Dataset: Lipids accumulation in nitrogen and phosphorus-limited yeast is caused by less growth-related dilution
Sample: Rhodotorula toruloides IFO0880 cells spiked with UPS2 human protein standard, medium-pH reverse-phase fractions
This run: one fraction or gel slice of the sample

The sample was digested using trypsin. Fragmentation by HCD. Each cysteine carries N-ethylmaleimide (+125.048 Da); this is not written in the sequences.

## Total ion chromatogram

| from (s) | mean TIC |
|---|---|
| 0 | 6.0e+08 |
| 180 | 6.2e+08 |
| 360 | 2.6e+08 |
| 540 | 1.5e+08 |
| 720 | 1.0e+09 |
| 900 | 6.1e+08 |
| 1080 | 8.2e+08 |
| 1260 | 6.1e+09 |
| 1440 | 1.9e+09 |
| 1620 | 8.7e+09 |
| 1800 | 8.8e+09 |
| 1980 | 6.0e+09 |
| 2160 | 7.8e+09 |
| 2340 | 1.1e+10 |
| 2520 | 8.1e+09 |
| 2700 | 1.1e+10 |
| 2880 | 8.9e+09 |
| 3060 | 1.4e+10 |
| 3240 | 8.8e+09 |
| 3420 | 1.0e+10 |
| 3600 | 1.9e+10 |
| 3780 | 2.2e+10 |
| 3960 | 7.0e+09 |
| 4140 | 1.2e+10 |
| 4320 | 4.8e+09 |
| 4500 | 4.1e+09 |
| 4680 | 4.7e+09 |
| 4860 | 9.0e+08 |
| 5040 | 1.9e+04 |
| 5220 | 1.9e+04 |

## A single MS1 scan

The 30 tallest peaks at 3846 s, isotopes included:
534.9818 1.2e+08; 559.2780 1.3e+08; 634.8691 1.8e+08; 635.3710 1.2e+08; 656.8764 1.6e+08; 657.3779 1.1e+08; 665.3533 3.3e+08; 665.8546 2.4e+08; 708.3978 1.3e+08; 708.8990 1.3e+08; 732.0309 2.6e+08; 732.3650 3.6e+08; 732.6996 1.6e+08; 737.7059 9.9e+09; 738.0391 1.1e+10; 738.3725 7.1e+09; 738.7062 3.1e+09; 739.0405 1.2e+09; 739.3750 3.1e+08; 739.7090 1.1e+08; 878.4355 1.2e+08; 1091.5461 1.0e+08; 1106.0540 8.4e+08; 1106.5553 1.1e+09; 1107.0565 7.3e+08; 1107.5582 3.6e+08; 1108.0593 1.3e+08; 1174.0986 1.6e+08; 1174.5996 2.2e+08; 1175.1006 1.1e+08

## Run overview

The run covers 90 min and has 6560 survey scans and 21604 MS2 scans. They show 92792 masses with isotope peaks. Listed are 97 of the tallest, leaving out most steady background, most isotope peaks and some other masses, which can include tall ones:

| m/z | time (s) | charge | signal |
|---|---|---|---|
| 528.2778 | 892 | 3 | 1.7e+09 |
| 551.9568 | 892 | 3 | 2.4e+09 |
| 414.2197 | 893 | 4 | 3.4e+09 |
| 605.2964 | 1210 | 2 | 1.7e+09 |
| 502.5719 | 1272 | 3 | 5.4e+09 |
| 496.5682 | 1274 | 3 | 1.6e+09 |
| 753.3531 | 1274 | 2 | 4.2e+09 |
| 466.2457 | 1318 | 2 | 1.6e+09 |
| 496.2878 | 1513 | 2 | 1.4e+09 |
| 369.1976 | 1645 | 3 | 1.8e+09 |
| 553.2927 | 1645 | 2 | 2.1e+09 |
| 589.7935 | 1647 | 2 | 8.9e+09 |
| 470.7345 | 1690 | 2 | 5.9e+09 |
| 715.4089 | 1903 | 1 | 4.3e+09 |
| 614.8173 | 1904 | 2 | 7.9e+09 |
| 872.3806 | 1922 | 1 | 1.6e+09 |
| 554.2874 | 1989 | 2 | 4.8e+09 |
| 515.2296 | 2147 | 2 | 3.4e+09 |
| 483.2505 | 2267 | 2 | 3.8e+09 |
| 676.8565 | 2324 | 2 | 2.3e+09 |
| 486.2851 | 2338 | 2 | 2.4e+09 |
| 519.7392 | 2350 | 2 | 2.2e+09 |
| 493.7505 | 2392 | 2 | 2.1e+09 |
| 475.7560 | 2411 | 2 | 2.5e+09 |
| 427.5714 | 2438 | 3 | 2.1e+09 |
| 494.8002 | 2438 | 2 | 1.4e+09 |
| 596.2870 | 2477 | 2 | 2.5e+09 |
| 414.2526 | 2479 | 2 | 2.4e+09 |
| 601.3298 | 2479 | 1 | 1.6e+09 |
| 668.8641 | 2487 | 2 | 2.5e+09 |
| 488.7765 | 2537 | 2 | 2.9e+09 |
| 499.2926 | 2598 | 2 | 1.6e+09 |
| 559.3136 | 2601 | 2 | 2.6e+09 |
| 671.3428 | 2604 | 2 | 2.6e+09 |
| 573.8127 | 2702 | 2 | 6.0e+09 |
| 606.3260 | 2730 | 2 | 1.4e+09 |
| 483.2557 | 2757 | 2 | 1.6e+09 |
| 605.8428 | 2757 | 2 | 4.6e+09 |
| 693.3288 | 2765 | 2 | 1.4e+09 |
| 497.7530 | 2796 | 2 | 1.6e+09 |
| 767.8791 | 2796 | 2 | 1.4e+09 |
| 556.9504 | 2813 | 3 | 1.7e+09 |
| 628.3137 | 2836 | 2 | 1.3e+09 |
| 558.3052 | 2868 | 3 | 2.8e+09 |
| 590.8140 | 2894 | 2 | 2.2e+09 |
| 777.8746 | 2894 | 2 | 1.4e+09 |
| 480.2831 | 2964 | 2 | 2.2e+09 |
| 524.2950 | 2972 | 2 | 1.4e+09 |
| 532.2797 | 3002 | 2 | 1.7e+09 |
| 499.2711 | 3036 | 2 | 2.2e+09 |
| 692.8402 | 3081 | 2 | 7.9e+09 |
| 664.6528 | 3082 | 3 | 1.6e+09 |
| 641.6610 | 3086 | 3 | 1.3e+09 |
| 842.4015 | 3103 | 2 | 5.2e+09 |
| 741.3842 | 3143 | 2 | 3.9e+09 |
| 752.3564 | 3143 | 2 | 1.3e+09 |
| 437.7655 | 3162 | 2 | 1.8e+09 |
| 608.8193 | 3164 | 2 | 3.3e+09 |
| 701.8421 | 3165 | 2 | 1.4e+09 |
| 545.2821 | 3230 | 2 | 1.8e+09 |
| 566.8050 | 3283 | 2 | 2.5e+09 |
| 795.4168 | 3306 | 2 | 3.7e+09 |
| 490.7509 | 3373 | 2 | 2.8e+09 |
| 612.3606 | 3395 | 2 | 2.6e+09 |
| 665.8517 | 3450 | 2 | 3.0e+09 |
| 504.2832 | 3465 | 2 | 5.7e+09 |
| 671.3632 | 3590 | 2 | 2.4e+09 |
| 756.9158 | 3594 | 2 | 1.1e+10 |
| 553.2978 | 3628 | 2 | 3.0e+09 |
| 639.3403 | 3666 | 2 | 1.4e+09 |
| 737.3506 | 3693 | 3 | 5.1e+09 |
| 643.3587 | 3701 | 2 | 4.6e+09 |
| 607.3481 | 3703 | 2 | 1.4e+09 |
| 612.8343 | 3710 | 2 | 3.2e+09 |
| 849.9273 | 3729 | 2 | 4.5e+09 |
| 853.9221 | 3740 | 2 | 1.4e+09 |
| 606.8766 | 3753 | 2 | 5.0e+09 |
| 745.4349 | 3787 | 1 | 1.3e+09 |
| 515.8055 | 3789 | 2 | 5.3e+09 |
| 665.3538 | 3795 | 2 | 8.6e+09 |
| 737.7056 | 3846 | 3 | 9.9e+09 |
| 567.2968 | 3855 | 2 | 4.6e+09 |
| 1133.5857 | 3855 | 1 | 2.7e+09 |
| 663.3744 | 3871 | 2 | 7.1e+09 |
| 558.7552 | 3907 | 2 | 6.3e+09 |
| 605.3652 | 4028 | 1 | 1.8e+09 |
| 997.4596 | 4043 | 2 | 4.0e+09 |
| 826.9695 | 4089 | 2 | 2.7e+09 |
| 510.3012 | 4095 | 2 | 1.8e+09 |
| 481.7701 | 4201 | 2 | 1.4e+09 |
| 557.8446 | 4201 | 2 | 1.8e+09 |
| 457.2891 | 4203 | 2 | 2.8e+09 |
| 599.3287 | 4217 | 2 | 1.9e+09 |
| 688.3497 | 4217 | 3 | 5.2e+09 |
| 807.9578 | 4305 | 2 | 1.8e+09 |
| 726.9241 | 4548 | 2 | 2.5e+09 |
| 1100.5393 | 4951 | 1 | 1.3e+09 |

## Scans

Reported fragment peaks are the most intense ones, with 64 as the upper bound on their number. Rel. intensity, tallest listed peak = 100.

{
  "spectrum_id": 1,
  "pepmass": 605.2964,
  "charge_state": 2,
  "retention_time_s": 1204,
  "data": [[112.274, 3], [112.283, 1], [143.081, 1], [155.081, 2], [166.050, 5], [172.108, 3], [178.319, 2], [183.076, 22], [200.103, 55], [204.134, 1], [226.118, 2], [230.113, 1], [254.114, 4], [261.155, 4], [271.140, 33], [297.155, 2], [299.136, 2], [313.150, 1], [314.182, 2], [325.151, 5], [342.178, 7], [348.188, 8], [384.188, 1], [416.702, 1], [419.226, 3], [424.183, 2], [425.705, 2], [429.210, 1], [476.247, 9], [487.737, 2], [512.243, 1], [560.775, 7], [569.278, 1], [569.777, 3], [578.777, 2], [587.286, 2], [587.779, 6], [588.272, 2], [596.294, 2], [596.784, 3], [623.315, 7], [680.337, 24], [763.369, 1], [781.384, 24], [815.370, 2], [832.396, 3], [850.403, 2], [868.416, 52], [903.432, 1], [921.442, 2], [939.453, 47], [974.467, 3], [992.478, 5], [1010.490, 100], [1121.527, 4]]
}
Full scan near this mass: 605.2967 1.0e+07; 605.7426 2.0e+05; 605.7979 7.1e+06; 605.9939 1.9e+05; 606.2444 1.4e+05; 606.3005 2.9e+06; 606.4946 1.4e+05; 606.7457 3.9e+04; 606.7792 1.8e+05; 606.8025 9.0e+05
Suggested sequence: AQAASTGFGASGGK, secure
Peaks accounted for: 143.081: int. AA; 172.108: a2; 183.076: b2-NH3; 200.103: b2; 204.134: y2; 230.113: int. AAS; 254.114: b3-NH3; 261.155: y3; 271.140: b3; 314.182: a4; 325.151: b4-NH3; 342.178: b4; 348.188: y4; 419.226: y5; 425.705: y10-H2O^2; 429.210: b5; 476.247: y6; 512.243: b6-H2O; 560.775: y13-H2O^2; 569.777: y13^2; 596.294: parent-H2O^2; 596.784: parent-NH3^2; 623.315: y7; 680.337: y8; 763.369: y9-H2O; 781.384: y9; 850.403: y10-H2O; 868.416: y10; 921.442: y11-H2O; 939.453: y11; 992.478: y12-H2O; 1010.490: y12; 1121.527: y13-NH3

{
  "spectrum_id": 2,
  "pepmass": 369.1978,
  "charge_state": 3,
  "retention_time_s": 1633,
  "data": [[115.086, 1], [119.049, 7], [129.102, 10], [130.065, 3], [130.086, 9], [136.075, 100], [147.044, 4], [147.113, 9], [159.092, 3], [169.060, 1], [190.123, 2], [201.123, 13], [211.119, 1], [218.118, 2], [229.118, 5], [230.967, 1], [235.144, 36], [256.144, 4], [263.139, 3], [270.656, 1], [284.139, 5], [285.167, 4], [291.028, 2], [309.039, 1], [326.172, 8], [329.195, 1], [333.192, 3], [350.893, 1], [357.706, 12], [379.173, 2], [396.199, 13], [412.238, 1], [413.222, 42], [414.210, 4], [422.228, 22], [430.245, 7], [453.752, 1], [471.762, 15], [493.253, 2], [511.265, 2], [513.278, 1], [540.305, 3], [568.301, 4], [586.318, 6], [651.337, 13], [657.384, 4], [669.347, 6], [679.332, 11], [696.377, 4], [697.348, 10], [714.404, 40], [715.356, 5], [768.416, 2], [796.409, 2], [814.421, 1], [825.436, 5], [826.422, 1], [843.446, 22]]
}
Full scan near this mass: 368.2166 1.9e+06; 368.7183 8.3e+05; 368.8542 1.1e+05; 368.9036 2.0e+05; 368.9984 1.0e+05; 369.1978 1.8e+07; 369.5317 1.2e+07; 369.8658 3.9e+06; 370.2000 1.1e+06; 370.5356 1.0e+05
Suggested sequence: YVEGARPWK, secure
Peaks accounted for: 129.102: y1-H2O; 130.086: y1-NH3; 136.075: imm. Y; 147.113: y1; 159.092: imm. W; 201.123: int. VE-CO; 229.118: int. VE; 235.144: a2; 256.144: int. PW-CO; 263.139: b2; 284.139: int. PW; 285.167: y4-NH3^2; 329.195: y5^2; 333.192: y2; 357.706: y6^2; 413.222: y3-NH3; 414.210: int. EGAR; 422.228: y7^2; 430.245: y3; 471.762: y8^2; 657.384: y5; 714.404: y6; 825.436: y7-H2O; 826.422: y7-NH3; 843.446: y7

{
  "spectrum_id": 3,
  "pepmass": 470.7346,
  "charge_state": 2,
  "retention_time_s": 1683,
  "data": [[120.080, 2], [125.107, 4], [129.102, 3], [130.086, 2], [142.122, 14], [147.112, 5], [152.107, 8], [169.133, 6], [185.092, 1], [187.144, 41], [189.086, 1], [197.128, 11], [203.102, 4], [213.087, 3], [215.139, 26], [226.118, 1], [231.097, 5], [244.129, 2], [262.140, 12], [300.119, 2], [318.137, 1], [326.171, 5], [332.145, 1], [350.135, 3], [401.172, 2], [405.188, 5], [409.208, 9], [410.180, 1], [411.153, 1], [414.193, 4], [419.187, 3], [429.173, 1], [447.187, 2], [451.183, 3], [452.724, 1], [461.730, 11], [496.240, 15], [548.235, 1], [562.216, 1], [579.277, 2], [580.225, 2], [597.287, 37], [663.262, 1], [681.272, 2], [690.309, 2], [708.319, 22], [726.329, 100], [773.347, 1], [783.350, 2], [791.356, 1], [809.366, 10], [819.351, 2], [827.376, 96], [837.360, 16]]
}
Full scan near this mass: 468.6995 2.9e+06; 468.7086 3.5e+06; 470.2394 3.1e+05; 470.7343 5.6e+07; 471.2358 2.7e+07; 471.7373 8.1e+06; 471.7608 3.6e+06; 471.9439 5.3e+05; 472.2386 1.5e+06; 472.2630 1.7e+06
Suggested sequence: LTETSFDK, secure
Peaks accounted for: 120.080: imm. F; 129.102: y1-H2O; 130.086: y1-NH3; 147.112: y1; 187.144: a2; 189.086: int. TS; 197.128: b2-H2O; 203.102: int. TE-CO; 213.087: int. TE-H2O; 215.139: b2; 231.097: int. TE; 244.129: y2-H2O; 262.140: y2; 326.171: b3-H2O; 332.145: int. TET; 350.135: int. SFD; 405.188: y7-H2O^2; 409.208: y3; 414.193: y7^2; 451.183: int. TSFD; 461.730: parent-H2O^2; 496.240: y4; 579.277: y5-H2O; 597.287: y5; 708.319: y6-H2O; 726.329: y6; 809.366: y7-H2O; 827.376: y7

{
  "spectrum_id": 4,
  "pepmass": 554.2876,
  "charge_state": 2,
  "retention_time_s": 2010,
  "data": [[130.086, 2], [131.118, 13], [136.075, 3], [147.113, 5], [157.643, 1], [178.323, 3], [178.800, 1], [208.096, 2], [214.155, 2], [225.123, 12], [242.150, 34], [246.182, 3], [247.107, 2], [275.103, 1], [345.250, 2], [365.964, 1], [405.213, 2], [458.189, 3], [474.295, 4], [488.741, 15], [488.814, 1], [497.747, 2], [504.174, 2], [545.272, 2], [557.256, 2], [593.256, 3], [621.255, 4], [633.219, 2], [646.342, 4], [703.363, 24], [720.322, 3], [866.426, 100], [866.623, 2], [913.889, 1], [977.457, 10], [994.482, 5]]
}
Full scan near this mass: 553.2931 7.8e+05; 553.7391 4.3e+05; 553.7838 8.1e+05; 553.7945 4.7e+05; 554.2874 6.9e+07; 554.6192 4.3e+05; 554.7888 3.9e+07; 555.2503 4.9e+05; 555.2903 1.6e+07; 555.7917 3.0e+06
Suggested sequence: IQYGGDEVVK, secure
Peaks accounted for: 130.086: y1-NH3; 136.075: imm. Y; 147.113: y1; 214.155: a2; 225.123: b2-NH3; 242.150: b2; 246.182: y2; 345.250: y3; 405.213: b3; 474.295: y4; 488.741: y9-H2O^2; 497.747: y9^2; 646.342: y6; 703.363: y7; 866.426: y8; 977.457: y9-NH3; 994.482: y9

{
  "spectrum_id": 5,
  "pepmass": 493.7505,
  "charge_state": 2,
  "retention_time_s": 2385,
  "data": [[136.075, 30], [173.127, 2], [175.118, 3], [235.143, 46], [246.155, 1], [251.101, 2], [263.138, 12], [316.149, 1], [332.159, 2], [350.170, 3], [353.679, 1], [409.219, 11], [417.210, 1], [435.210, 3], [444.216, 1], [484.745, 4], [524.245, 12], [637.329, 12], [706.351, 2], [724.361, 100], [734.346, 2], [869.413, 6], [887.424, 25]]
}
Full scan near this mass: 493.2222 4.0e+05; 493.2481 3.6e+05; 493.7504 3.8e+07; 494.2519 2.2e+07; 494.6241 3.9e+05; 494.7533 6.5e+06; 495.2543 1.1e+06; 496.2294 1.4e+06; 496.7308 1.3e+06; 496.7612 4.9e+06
Suggested sequence: VYSLDYAR, secure
Peaks accounted for: 136.075: imm. Y; 175.118: y1; 235.143: a2; 246.155: y2; 251.101: int. YS; 263.138: b2; 316.149: int. SLD; 332.159: b3-H2O; 350.170: b3; 353.679: y6-H2O^2; 409.219: y3; 435.210: y7-H2O^2; 444.216: y7^2; 484.745: parent-H2O^2; 524.245: y4; 637.329: y5; 706.351: y6-H2O; 724.361: y6; 869.413: y7-H2O; 887.424: y7

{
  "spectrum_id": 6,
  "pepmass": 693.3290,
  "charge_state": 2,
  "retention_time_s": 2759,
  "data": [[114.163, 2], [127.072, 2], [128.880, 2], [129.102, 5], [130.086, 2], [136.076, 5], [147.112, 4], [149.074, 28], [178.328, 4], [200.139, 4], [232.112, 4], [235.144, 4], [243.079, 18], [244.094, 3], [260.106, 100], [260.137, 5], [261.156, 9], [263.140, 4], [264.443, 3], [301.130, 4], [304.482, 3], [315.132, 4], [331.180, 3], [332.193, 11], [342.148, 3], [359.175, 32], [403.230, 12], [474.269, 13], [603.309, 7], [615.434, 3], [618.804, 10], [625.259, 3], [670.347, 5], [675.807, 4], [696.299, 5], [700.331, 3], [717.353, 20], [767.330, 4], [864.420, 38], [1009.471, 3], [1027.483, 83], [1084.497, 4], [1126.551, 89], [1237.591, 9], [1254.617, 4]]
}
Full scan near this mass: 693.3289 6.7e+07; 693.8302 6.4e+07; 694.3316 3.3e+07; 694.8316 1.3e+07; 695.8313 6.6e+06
Suggested sequence: MQVYFNEAAANK, secure
Peaks accounted for: 129.102: y1-H2O; 130.086: y1-NH3; 136.076: imm. Y; 147.112: y1; 232.112: a2; 235.144: int. VY-CO; 243.079: b2-NH3; 244.094: int. NE; 260.106: b2; 261.156: y2; 263.140: int. VY; 315.132: int. NEA; 331.180: a3; 332.193: y3; 342.148: b3-NH3; 359.175: b3; 403.230: y4; 474.269: y5; 603.309: y6; 618.804: y11-H2O^2; 700.331: y7-NH3; 717.353: y7; 864.420: y8; 1009.471: y9-H2O; 1027.483: y9; 1126.551: y10; 1237.591: y11-NH3; 1254.617: y11

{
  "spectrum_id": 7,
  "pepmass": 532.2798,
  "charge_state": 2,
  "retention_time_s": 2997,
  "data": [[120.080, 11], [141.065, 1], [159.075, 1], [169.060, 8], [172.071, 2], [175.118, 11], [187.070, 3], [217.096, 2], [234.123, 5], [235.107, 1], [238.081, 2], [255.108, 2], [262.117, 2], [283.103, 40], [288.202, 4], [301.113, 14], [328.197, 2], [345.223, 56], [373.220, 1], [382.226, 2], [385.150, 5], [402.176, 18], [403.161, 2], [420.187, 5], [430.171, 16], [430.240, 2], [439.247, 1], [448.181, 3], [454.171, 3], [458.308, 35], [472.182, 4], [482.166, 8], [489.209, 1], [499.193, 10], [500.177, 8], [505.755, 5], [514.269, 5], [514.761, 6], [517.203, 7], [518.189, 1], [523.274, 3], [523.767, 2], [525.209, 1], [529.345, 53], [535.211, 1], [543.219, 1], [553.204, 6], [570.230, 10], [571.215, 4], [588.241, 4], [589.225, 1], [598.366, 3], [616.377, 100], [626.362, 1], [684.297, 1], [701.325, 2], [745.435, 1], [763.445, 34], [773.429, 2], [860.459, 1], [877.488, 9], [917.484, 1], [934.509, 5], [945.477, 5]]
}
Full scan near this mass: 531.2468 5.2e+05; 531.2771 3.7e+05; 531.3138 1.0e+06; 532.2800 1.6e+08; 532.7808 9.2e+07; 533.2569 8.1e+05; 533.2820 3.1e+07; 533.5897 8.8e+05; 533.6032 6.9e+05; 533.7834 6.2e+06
Suggested sequence: EGNFSAIGIR, secure
Peaks accounted for: 120.080: imm. F; 159.075: a2; 169.060: b2-H2O; 172.071: int. GN; 175.118: y1; 187.070: b2; 217.096: int. FS-H2O; 234.123: int. NF-CO; 235.107: int. FS; 262.117: int. NF; 283.103: b3-H2O; 288.202: y2; 301.113: b3; 328.197: y3-NH3; 345.223: y3; 373.220: y7-H2O^2; 382.226: y7^2; 420.187: a4; 430.171: b4-H2O; 430.240: y8-H2O^2; 439.247: y8^2; 448.181: b4; 458.308: y4; 517.203: b5-H2O; 518.189: b5-NH3; 523.274: parent-H2O^2; 523.767: parent-NH3^2; 529.345: y5; 535.211: b5; 588.241: b6-H2O; 589.225: b6-NH3; 598.366: y6-H2O; 616.377: y6; 701.325: b7-H2O; 745.435: y7-H2O; 763.445: y7; 860.459: y8-NH3; 877.488: y8; 917.484: y9-NH3; 934.509: y9

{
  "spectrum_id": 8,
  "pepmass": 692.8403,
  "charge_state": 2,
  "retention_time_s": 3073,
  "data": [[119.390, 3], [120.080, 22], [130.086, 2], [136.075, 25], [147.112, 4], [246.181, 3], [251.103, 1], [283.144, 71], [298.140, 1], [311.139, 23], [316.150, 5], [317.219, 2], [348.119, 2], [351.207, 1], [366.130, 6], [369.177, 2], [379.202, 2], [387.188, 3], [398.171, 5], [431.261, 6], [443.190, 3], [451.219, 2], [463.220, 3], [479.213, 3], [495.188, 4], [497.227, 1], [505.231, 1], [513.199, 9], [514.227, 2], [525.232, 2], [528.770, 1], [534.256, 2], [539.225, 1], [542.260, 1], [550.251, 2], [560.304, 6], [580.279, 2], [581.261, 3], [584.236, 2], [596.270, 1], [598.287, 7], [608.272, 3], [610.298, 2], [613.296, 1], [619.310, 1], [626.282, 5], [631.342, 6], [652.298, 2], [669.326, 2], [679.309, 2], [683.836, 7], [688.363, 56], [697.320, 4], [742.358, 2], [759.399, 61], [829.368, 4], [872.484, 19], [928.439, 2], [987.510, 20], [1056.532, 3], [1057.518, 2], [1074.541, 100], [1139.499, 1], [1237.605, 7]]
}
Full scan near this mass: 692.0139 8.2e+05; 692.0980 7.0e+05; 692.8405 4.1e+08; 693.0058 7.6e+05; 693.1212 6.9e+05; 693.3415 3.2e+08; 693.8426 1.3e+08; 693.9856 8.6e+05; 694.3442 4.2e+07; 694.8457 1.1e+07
Suggested sequence: FYSDLAGAENAVK, secure
Peaks accounted for: 120.080: imm. F; 130.086: y1-NH3; 136.075: imm. Y; 147.112: y1; 246.181: y2; 251.103: int. YS; 283.144: a2; 298.140: int. SDL-H2O; 311.139: b2; 316.150: int. SDL; 317.219: y3; 348.119: int. YSD-H2O; 366.130: int. YSD; 387.188: int. SDLA; 398.171: b3; 431.261: y4; 479.213: int. YSDL; 495.188: b4-H2O; 513.199: b4; 528.770: y11-H2O^2; 560.304: y5; 598.287: a5; 608.272: b5-H2O; 610.298: y12-H2O^2; 619.310: y12^2; 626.282: b5; 631.342: y6; 669.326: a6; 679.309: b6-H2O; 683.836: parent-H2O^2; 688.363: y7; 697.320: b6; 759.399: y8; 872.484: y9; 987.510: y10; 1056.532: y11-H2O; 1057.518: y11-NH3; 1074.541: y11; 1139.499: b11; 1237.605: y12

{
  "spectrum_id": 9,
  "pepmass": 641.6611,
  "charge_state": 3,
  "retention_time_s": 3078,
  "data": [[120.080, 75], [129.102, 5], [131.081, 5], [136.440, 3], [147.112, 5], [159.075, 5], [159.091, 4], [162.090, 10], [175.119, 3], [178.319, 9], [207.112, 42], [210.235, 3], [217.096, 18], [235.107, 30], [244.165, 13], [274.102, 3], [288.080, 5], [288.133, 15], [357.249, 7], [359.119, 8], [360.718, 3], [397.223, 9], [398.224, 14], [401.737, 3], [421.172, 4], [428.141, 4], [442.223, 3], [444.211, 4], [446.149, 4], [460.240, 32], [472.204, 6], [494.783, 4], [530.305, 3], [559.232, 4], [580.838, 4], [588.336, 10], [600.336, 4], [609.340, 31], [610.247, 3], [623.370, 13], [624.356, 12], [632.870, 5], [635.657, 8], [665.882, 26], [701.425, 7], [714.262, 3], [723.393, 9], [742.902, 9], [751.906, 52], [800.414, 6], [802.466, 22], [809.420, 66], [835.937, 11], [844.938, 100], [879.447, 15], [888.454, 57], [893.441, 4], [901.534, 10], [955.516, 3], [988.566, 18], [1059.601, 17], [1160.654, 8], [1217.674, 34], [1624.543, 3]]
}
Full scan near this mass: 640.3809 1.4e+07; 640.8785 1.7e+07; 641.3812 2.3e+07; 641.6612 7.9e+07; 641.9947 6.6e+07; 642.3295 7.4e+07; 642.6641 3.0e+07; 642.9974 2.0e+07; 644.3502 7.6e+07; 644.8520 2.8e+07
Suggested sequence: FSADGDIGTASVTLKPTDK, secure
Peaks accounted for: 120.080: imm. F; 129.102: y1-H2O; 131.081: int. SA-CO; 147.112: y1; 159.075: int. SA; 207.112: a2; 217.096: b2-H2O; 235.107: b2; 274.102: int. SAD; 288.080: int. DGD; 288.133: b3-H2O; 359.119: int. ADGD; 401.737: y7^2; 421.172: b4; 460.240: y4; 494.783: y9^2; 530.305: y10^2; 588.336: y5; 600.336: y12-H2O^2; 609.340: y12^2; 635.657: parent-H2O^3; 665.882: y13^2; 701.425: y6; 723.393: y14^2; 742.902: y15-H2O^2; 751.906: y15^2; 800.414: y16-H2O^2; 802.466: y7; 809.420: y16^2; 835.937: y17-H2O^2; 844.938: y17^2; 879.447: y18-H2O^2; 888.454: y18^2; 901.534: y8; 988.566: y9; 1059.601: y10; 1160.654: y11; 1217.674: y12

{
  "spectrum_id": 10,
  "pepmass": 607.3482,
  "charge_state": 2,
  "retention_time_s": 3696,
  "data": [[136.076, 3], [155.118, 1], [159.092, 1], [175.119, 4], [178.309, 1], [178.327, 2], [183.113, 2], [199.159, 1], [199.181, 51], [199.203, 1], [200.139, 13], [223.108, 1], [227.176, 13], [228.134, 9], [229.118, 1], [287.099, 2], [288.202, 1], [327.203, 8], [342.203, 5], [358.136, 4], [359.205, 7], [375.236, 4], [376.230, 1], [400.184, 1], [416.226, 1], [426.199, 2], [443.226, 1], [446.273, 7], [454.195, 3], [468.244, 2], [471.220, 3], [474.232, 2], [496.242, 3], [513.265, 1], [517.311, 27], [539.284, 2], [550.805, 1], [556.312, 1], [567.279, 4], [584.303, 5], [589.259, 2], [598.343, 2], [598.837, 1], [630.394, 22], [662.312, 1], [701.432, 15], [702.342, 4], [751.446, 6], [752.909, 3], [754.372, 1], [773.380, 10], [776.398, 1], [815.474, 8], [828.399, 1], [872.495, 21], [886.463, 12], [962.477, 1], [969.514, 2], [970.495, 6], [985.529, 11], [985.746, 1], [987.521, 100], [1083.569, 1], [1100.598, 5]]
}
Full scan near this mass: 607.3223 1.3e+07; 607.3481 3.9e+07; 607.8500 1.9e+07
Suggested sequence: LIDGNAIAASLR, secure
Peaks accounted for: 175.119: y1; 199.181: a2; 227.176: b2; 229.118: int. ID; 287.099: int. DGN; 288.202: y2; 342.203: b3; 358.136: int. DGNA; 375.236: y3; 400.184: int. IDGN; 446.273: y4; 496.242: b5-NH3; 513.265: b5; 517.311: y5; 550.805: y11^2; 556.312: a6; 567.279: b6-NH3; 584.303: b6; 598.343: parent-H2O^2; 598.837: parent-NH3^2; 630.394: y6; 701.432: y7; 815.474: y8; 872.495: y9; 969.514: y10-H2O; 970.495: y10-NH3; 987.521: y10; 1083.569: y11-NH3; 1100.598: y11
Apparently also in the isolation window: NIVLALDDPSR [z=2] - 228.134: b2; 327.203: b3; 359.205: y3; 474.232: y4; 589.259: y5; 702.342: y6; 773.380: y7; 886.463: y8; 985.529: y9

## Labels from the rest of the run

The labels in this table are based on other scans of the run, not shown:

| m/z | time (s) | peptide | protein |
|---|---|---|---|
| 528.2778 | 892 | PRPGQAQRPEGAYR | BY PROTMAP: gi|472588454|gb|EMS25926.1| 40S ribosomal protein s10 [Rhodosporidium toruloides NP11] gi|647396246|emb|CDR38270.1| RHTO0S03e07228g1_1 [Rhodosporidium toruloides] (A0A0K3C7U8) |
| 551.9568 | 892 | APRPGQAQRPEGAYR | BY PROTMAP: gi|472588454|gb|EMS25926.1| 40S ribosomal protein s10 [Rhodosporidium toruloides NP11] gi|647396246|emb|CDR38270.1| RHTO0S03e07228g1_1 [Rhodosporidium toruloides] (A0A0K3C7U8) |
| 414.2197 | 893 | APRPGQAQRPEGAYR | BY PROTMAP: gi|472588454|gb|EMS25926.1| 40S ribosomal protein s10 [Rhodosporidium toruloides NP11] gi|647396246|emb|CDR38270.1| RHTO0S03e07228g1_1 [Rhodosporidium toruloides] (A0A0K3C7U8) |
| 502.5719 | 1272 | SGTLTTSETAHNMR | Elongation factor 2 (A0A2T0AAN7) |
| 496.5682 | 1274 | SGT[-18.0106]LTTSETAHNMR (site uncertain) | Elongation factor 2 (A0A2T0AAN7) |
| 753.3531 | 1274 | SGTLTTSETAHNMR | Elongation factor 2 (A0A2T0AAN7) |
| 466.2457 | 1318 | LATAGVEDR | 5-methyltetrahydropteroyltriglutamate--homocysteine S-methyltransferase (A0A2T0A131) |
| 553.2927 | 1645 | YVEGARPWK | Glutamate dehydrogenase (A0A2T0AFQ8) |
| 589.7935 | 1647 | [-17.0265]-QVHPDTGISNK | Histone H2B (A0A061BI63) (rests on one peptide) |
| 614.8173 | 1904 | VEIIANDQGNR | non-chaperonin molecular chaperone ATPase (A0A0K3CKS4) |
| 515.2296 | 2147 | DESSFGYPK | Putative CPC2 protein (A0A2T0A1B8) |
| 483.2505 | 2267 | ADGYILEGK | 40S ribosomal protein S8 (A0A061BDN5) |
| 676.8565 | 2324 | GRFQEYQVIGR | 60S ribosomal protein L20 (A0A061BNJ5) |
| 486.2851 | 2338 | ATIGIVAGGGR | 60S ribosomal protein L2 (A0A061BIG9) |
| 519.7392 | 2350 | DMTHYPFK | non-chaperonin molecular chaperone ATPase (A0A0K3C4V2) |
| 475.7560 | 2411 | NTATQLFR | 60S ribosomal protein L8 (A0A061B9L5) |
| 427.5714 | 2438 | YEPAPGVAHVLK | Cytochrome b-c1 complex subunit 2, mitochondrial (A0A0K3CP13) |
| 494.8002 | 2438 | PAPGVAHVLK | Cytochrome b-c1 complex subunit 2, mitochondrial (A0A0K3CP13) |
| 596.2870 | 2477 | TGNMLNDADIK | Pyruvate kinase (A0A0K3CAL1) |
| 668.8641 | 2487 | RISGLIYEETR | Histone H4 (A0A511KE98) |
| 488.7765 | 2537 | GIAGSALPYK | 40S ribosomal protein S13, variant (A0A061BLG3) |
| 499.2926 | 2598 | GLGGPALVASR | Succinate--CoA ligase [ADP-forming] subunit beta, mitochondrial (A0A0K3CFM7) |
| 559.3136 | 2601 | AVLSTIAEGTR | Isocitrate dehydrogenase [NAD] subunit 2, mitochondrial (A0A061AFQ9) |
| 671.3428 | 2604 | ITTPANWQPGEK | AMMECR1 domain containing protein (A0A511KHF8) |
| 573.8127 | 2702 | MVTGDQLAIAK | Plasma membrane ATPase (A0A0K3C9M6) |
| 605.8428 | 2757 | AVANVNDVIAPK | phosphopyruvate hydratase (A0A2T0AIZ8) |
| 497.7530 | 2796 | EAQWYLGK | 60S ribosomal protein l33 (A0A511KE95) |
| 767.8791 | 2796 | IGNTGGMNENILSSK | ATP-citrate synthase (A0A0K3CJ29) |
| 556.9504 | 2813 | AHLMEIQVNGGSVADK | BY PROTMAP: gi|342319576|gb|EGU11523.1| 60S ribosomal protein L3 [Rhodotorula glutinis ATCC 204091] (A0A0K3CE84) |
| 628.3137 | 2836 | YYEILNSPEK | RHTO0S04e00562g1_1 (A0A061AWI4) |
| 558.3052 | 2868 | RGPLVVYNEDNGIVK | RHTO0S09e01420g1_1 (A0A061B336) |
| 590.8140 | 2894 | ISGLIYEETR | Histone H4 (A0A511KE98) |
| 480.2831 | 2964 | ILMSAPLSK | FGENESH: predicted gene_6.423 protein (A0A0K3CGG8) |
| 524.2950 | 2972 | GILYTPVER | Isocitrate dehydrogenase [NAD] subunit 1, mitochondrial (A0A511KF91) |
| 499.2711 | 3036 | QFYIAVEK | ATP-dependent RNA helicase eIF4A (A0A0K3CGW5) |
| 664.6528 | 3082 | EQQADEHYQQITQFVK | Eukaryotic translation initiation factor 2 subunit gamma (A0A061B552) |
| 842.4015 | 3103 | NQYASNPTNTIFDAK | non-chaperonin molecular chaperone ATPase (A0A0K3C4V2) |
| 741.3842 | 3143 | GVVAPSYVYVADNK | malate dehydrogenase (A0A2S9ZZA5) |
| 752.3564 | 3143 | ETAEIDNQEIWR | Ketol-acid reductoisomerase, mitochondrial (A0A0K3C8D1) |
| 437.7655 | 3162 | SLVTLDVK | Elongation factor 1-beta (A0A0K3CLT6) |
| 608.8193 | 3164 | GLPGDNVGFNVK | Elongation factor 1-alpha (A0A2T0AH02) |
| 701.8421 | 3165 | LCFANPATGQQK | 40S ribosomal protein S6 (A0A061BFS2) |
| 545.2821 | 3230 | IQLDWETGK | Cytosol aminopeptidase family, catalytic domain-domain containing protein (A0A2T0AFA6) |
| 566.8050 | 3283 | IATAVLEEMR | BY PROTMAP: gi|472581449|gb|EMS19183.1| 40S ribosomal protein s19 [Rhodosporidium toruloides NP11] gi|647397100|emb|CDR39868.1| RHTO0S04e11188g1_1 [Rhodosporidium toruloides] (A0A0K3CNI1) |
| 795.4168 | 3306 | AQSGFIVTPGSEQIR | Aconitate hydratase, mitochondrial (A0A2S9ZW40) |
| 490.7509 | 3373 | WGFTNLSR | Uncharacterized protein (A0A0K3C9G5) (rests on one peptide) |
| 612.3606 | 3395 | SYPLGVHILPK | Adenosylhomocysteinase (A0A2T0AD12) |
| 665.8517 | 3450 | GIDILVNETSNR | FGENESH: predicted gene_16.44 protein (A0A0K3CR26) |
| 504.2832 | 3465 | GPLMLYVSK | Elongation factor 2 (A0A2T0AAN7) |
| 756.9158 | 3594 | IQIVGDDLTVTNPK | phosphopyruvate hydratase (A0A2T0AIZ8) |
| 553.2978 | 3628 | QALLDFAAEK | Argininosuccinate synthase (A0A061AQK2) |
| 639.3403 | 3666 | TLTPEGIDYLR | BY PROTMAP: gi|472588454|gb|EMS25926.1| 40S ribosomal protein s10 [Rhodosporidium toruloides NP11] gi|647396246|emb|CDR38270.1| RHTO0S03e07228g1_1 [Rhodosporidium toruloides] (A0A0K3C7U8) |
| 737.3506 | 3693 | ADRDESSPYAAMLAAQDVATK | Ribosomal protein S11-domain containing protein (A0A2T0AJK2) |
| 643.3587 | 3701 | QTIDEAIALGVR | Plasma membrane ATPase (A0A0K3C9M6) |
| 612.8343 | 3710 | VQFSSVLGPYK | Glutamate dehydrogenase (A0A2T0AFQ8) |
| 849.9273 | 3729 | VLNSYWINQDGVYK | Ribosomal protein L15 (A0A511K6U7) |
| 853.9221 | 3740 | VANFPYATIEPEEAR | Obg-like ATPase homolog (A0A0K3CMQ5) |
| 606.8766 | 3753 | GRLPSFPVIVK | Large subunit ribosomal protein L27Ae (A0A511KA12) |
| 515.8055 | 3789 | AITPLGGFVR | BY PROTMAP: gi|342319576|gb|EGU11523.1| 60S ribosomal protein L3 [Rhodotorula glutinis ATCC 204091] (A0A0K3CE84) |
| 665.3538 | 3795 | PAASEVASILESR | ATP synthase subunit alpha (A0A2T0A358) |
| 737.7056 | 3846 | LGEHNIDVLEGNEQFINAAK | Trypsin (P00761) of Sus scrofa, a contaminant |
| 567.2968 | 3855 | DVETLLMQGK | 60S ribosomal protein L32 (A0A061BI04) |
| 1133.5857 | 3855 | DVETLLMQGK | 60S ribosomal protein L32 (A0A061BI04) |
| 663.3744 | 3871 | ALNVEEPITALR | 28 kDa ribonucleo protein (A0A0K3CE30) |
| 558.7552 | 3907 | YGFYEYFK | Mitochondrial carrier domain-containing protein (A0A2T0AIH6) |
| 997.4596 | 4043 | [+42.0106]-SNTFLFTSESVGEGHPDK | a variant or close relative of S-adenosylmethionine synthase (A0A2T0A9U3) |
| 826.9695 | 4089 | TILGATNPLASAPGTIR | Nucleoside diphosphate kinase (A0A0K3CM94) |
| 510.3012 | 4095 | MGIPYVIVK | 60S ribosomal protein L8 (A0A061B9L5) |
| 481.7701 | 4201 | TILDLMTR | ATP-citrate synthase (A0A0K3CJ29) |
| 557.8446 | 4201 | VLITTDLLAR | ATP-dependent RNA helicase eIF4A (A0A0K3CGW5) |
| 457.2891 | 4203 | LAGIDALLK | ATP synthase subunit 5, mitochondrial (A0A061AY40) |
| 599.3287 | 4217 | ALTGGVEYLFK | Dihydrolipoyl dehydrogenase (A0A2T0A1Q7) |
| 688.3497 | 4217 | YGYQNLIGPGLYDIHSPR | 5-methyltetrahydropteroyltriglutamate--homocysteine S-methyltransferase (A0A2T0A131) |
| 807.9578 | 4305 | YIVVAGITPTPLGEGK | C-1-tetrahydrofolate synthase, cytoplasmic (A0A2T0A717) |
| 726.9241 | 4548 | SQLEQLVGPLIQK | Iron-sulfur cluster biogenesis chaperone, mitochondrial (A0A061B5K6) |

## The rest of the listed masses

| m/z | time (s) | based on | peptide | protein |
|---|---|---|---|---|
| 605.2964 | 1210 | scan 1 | AQAASTGFGASGGK | UDP-glucose 4-epimerase (A0A0K3C7N3) |
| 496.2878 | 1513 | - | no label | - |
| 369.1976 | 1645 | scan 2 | YVEGARPWK | Glutamate dehydrogenase (A0A2T0AFQ8) |
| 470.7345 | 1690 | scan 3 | LTETSFDK | Translationally-controlled tumor protein homolog (A0A0K3C766) |
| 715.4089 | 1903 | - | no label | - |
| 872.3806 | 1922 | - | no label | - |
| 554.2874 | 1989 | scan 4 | IQYGGDEVVK | malate dehydrogenase (A0A0K3CQJ5) |
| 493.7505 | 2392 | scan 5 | VYSLDYAR | ADP/ATP translocase (A0A511KP11) |
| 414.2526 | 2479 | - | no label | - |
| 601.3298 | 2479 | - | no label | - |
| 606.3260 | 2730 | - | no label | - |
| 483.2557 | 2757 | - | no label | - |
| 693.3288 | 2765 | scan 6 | MQVYFNEAAANK | Tubulin beta chain (A0A061BKD4) |
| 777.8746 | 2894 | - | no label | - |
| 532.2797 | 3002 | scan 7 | EGNFSAIGIR | BY PROTMAP: gi|472588379|gb|EMS25851.1| D-3-phosphoglycerate dehydrogenase [Rhodosporidium toruloides NP11] gi|647396169|emb|CDR38192.1| RHTO0S03e05512g1_1 [Rhodosporidium toruloides] (A0A0K3C567) |
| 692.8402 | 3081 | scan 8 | FYSDLAGAENAVK | Mitochondrial carrier domain-containing protein (A0A2T0AIH6) |
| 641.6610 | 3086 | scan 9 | FSADGDIGTASVTLKPTDK | DNA sliding clamp PCNA (A0A2T0A2Z8) |
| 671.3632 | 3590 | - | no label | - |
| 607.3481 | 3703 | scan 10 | LIDGNAIAASLR | C-1-tetrahydrofolate synthase, cytoplasmic (A0A2T0A717) |
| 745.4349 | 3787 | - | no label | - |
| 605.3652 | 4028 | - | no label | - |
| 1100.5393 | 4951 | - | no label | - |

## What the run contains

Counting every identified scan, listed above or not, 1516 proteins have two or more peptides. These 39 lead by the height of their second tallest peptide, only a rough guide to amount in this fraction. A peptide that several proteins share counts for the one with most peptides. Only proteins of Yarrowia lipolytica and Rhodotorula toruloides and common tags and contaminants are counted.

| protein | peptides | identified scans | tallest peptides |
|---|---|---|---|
| Mitochondrial carrier domain-containing protein (AAT19DRAFT_8889, A0A2T0AIH6) | 12 | 28 | 7.9e+09 6.3e+09 5.8e+08 |
| Elongation factor 2 (AAT19DRAFT_14093, A0A2T0AAN7) | 26 | 94 | 5.7e+09 5.4e+09 2.3e+09 |
| Plasma membrane ATPase (FGENESH: predicted gene_4.96, A0A0K3C9M6) | 18 | 61 | 6.0e+09 4.6e+09 9.9e+08 |
| phosphopyruvate hydratase (AAT19DRAFT_9037, A0A2T0AIZ8) | 17 | 43 | 1.1e+10 4.6e+09 1.2e+09 |
| non-chaperonin molecular chaperone ATPase (FGENESH: predicted gene_1.540, A0A0K3C4V2) | 7 | 20 | 5.2e+09 2.2e+09 1.2e+09 |
| Histone H4 (Rt10032_c06g2727, A0A511KE98) | 2 | 15 | 2.5e+09 2.2e+09 |
| Glutamate dehydrogenase (AAT19DRAFT_12248, A0A2T0AFQ8) | 10 | 23 | 3.2e+09 2.1e+09 7.5e+08 |
| Trypsin (P00761, Sus scrofa), a common contaminant | 6 | 55 | 9.9e+09 1.9e+09 6.0e+08 |
| ATP-dependent RNA helicase eIF4A (FGENESH: predicted gene_4.63, A0A0K3CGW5) | 15 | 26 | 2.2e+09 1.8e+09 2.6e+08 |
| 60S ribosomal protein L8 (RHTO0S_09e06436g, A0A061B9L5) | 7 | 21 | 2.5e+09 1.8e+09 1.2e+09 |
| BY PROTMAP: gi|342319576|gb|EGU11523.1| 60S ribosomal protein L3 [Rhodotorula glutinis ATCC 204091] (FGENESH: predicted gene_6.36, A0A0K3CE84) | 11 | 43 | 5.3e+09 1.7e+09 4.8e+08 |
| BY PROTMAP: gi|472588454|gb|EMS25926.1| 40S ribosomal protein s10 [Rhodosporidium toruloides NP11] gi|647396246|emb|CDR38270.1| RHTO0S03e07228g1_1 [Rhodosporidium toruloides] (FGENESH: predicted gene_1.568, A0A0K3C7U8) | 12 | 24 | 3.4e+09 1.7e+09 1.4e+09 |
| 5-methyltetrahydropteroyltriglutamate--homocysteine S-methyltransferase (AAT19DRAFT_9825, A0A2T0A131) | 37 | 69 | 5.2e+09 1.6e+09 3.9e+08 |
| ATP-citrate synthase (FGENESH: predicted gene_11.31, A0A0K3CJ29) | 23 | 37 | 1.4e+09 1.4e+09 4.8e+08 |
| Cytochrome b-c1 complex subunit 2, mitochondrial (FGENESH: predicted gene_17.68, A0A0K3CP13) | 16 | 36 | 2.1e+09 1.4e+09 5.8e+08 |
| C-1-tetrahydrofolate synthase, cytoplasmic (AAT19DRAFT_15366, A0A2T0A717) | 8 | 10 | 1.8e+09 1.4e+09 4.2e+07 |
| Tubulin beta chain (RHTO0S_14e04038g, A0A061BKD4) | 9 | 46 | 1.4e+09 1.3e+09 4.3e+08 |
| malate dehydrogenase (FGENESH: predicted gene_15.109, A0A0K3CQJ5) | 8 | 26 | 4.8e+09 1.3e+09 1.1e+08 |
| Aconitate hydratase, mitochondrial (AAT19DRAFT_11624, A0A2S9ZW40) | 9 | 14 | 3.7e+09 1.3e+09 6.2e+07 |
| ATP synthase subunit alpha (AAT19DRAFT_16359, A0A2T0A358) | 12 | 27 | 8.6e+09 1.2e+09 7.0e+08 |
| Ammonium-dependent carbamoyl phosphate synthetase (AAT19DRAFT_16681, A0A2T0A411) | 15 | 23 | 1.1e+09 1.1e+09 1.7e+08 |
| Ribosomal protein L15 (Rt10032_c01g0088, A0A511K6U7) | 3 | 15 | 4.5e+09 1.1e+09 1.0e+08 |
| 40S ribosomal protein S8 (RHTO0S_10e04632g, A0A061BDN5) | 10 | 17 | 3.8e+09 1.0e+09 7.0e+07 |
| Elongation factor 1-beta (FGENESH: predicted gene_11.260, A0A0K3CLT6) | 7 | 10 | 1.8e+09 1.0e+09 3.4e+07 |
| ATP synthase subunit 5, mitochondrial (RHTO0S_06e10308g, A0A061AY40) | 5 | 19 | 2.8e+09 9.9e+08 1.1e+07 |
| BY PROTMAP: gi|472588379|gb|EMS25851.1| D-3-phosphoglycerate dehydrogenase [Rhodosporidium toruloides NP11] gi|647396169|emb|CDR38192.1| RHTO0S03e05512g1_1 [Rhodosporidium toruloides] (FGENESH: predicted gene_1.640, A0A0K3C567) | 11 | 13 | 1.7e+09 9.5e+08 7.3e+07 |
| Putative CPC2 protein (AAT19DRAFT_9909, A0A2T0A1B8) | 15 | 33 | 3.4e+09 9.2e+08 1.9e+08 |
| Large ribosomal subunit protein uL10 (FGENESH: predicted gene_2.252, A0A0K3C9A2) | 15 | 36 | 1.2e+09 8.5e+08 6.8e+08 |
| Pyruvate kinase (FGENESH: predicted gene_3.225, A0A0K3CAL1) | 10 | 29 | 2.5e+09 7.6e+08 1.6e+08 |
| Actin (ACT1, A0A061B6H5) | 12 | 39 | 1.7e+09 7.5e+08 9.6e+07 |
| Dihydrolipoyl dehydrogenase (AAT19DRAFT_10040, A0A2T0A1Q7) | 10 | 17 | 1.9e+09 7.1e+08 1.0e+08 |
| Protease 1 (P15636, Achromobacter lyticus), a common contaminant | 26 | 45 | 7.3e+08 6.9e+08 6.6e+08 |
| GDP-mannose 4,6 dehydratase (AAT19DRAFT_10989, A0A2S9ZYL1) | 16 | 38 | 1.2e+09 6.8e+08 4.6e+07 |
| Heat shock protein 70 family (AAT19DRAFT_9983, A0A2T0A1H5) | 14 | 28 | 1.3e+09 6.4e+08 3.2e+08 |
| Obg-like ATPase homolog (FGENESH: predicted gene_8.157, A0A0K3CMQ5) | 4 | 9 | 1.4e+09 6.3e+08 2.1e+08 |
| ATP-dependent RNA helicase SUB2 (RHTO0S_05e02608g, A0A061B046) | 8 | 19 | 1.2e+09 6.1e+08 2.8e+08 |
| 60S ribosomal protein L20 (FGENESH: predicted gene_13.173, A0A061BNJ5) | 5 | 10 | 2.3e+09 6.0e+08 7.8e+07 |
| non-chaperonin molecular chaperone ATPase (FGENESH: predicted gene_9.267, A0A0K3CKS4) | 19 | 50 | 7.9e+09 5.9e+08 5.6e+08 |
| ATP synthase subunit beta (RHTO0S_15e02234g, A0A061BL56) | 12 | 42 | 8.7e+08 5.3e+08 3.7e+08 |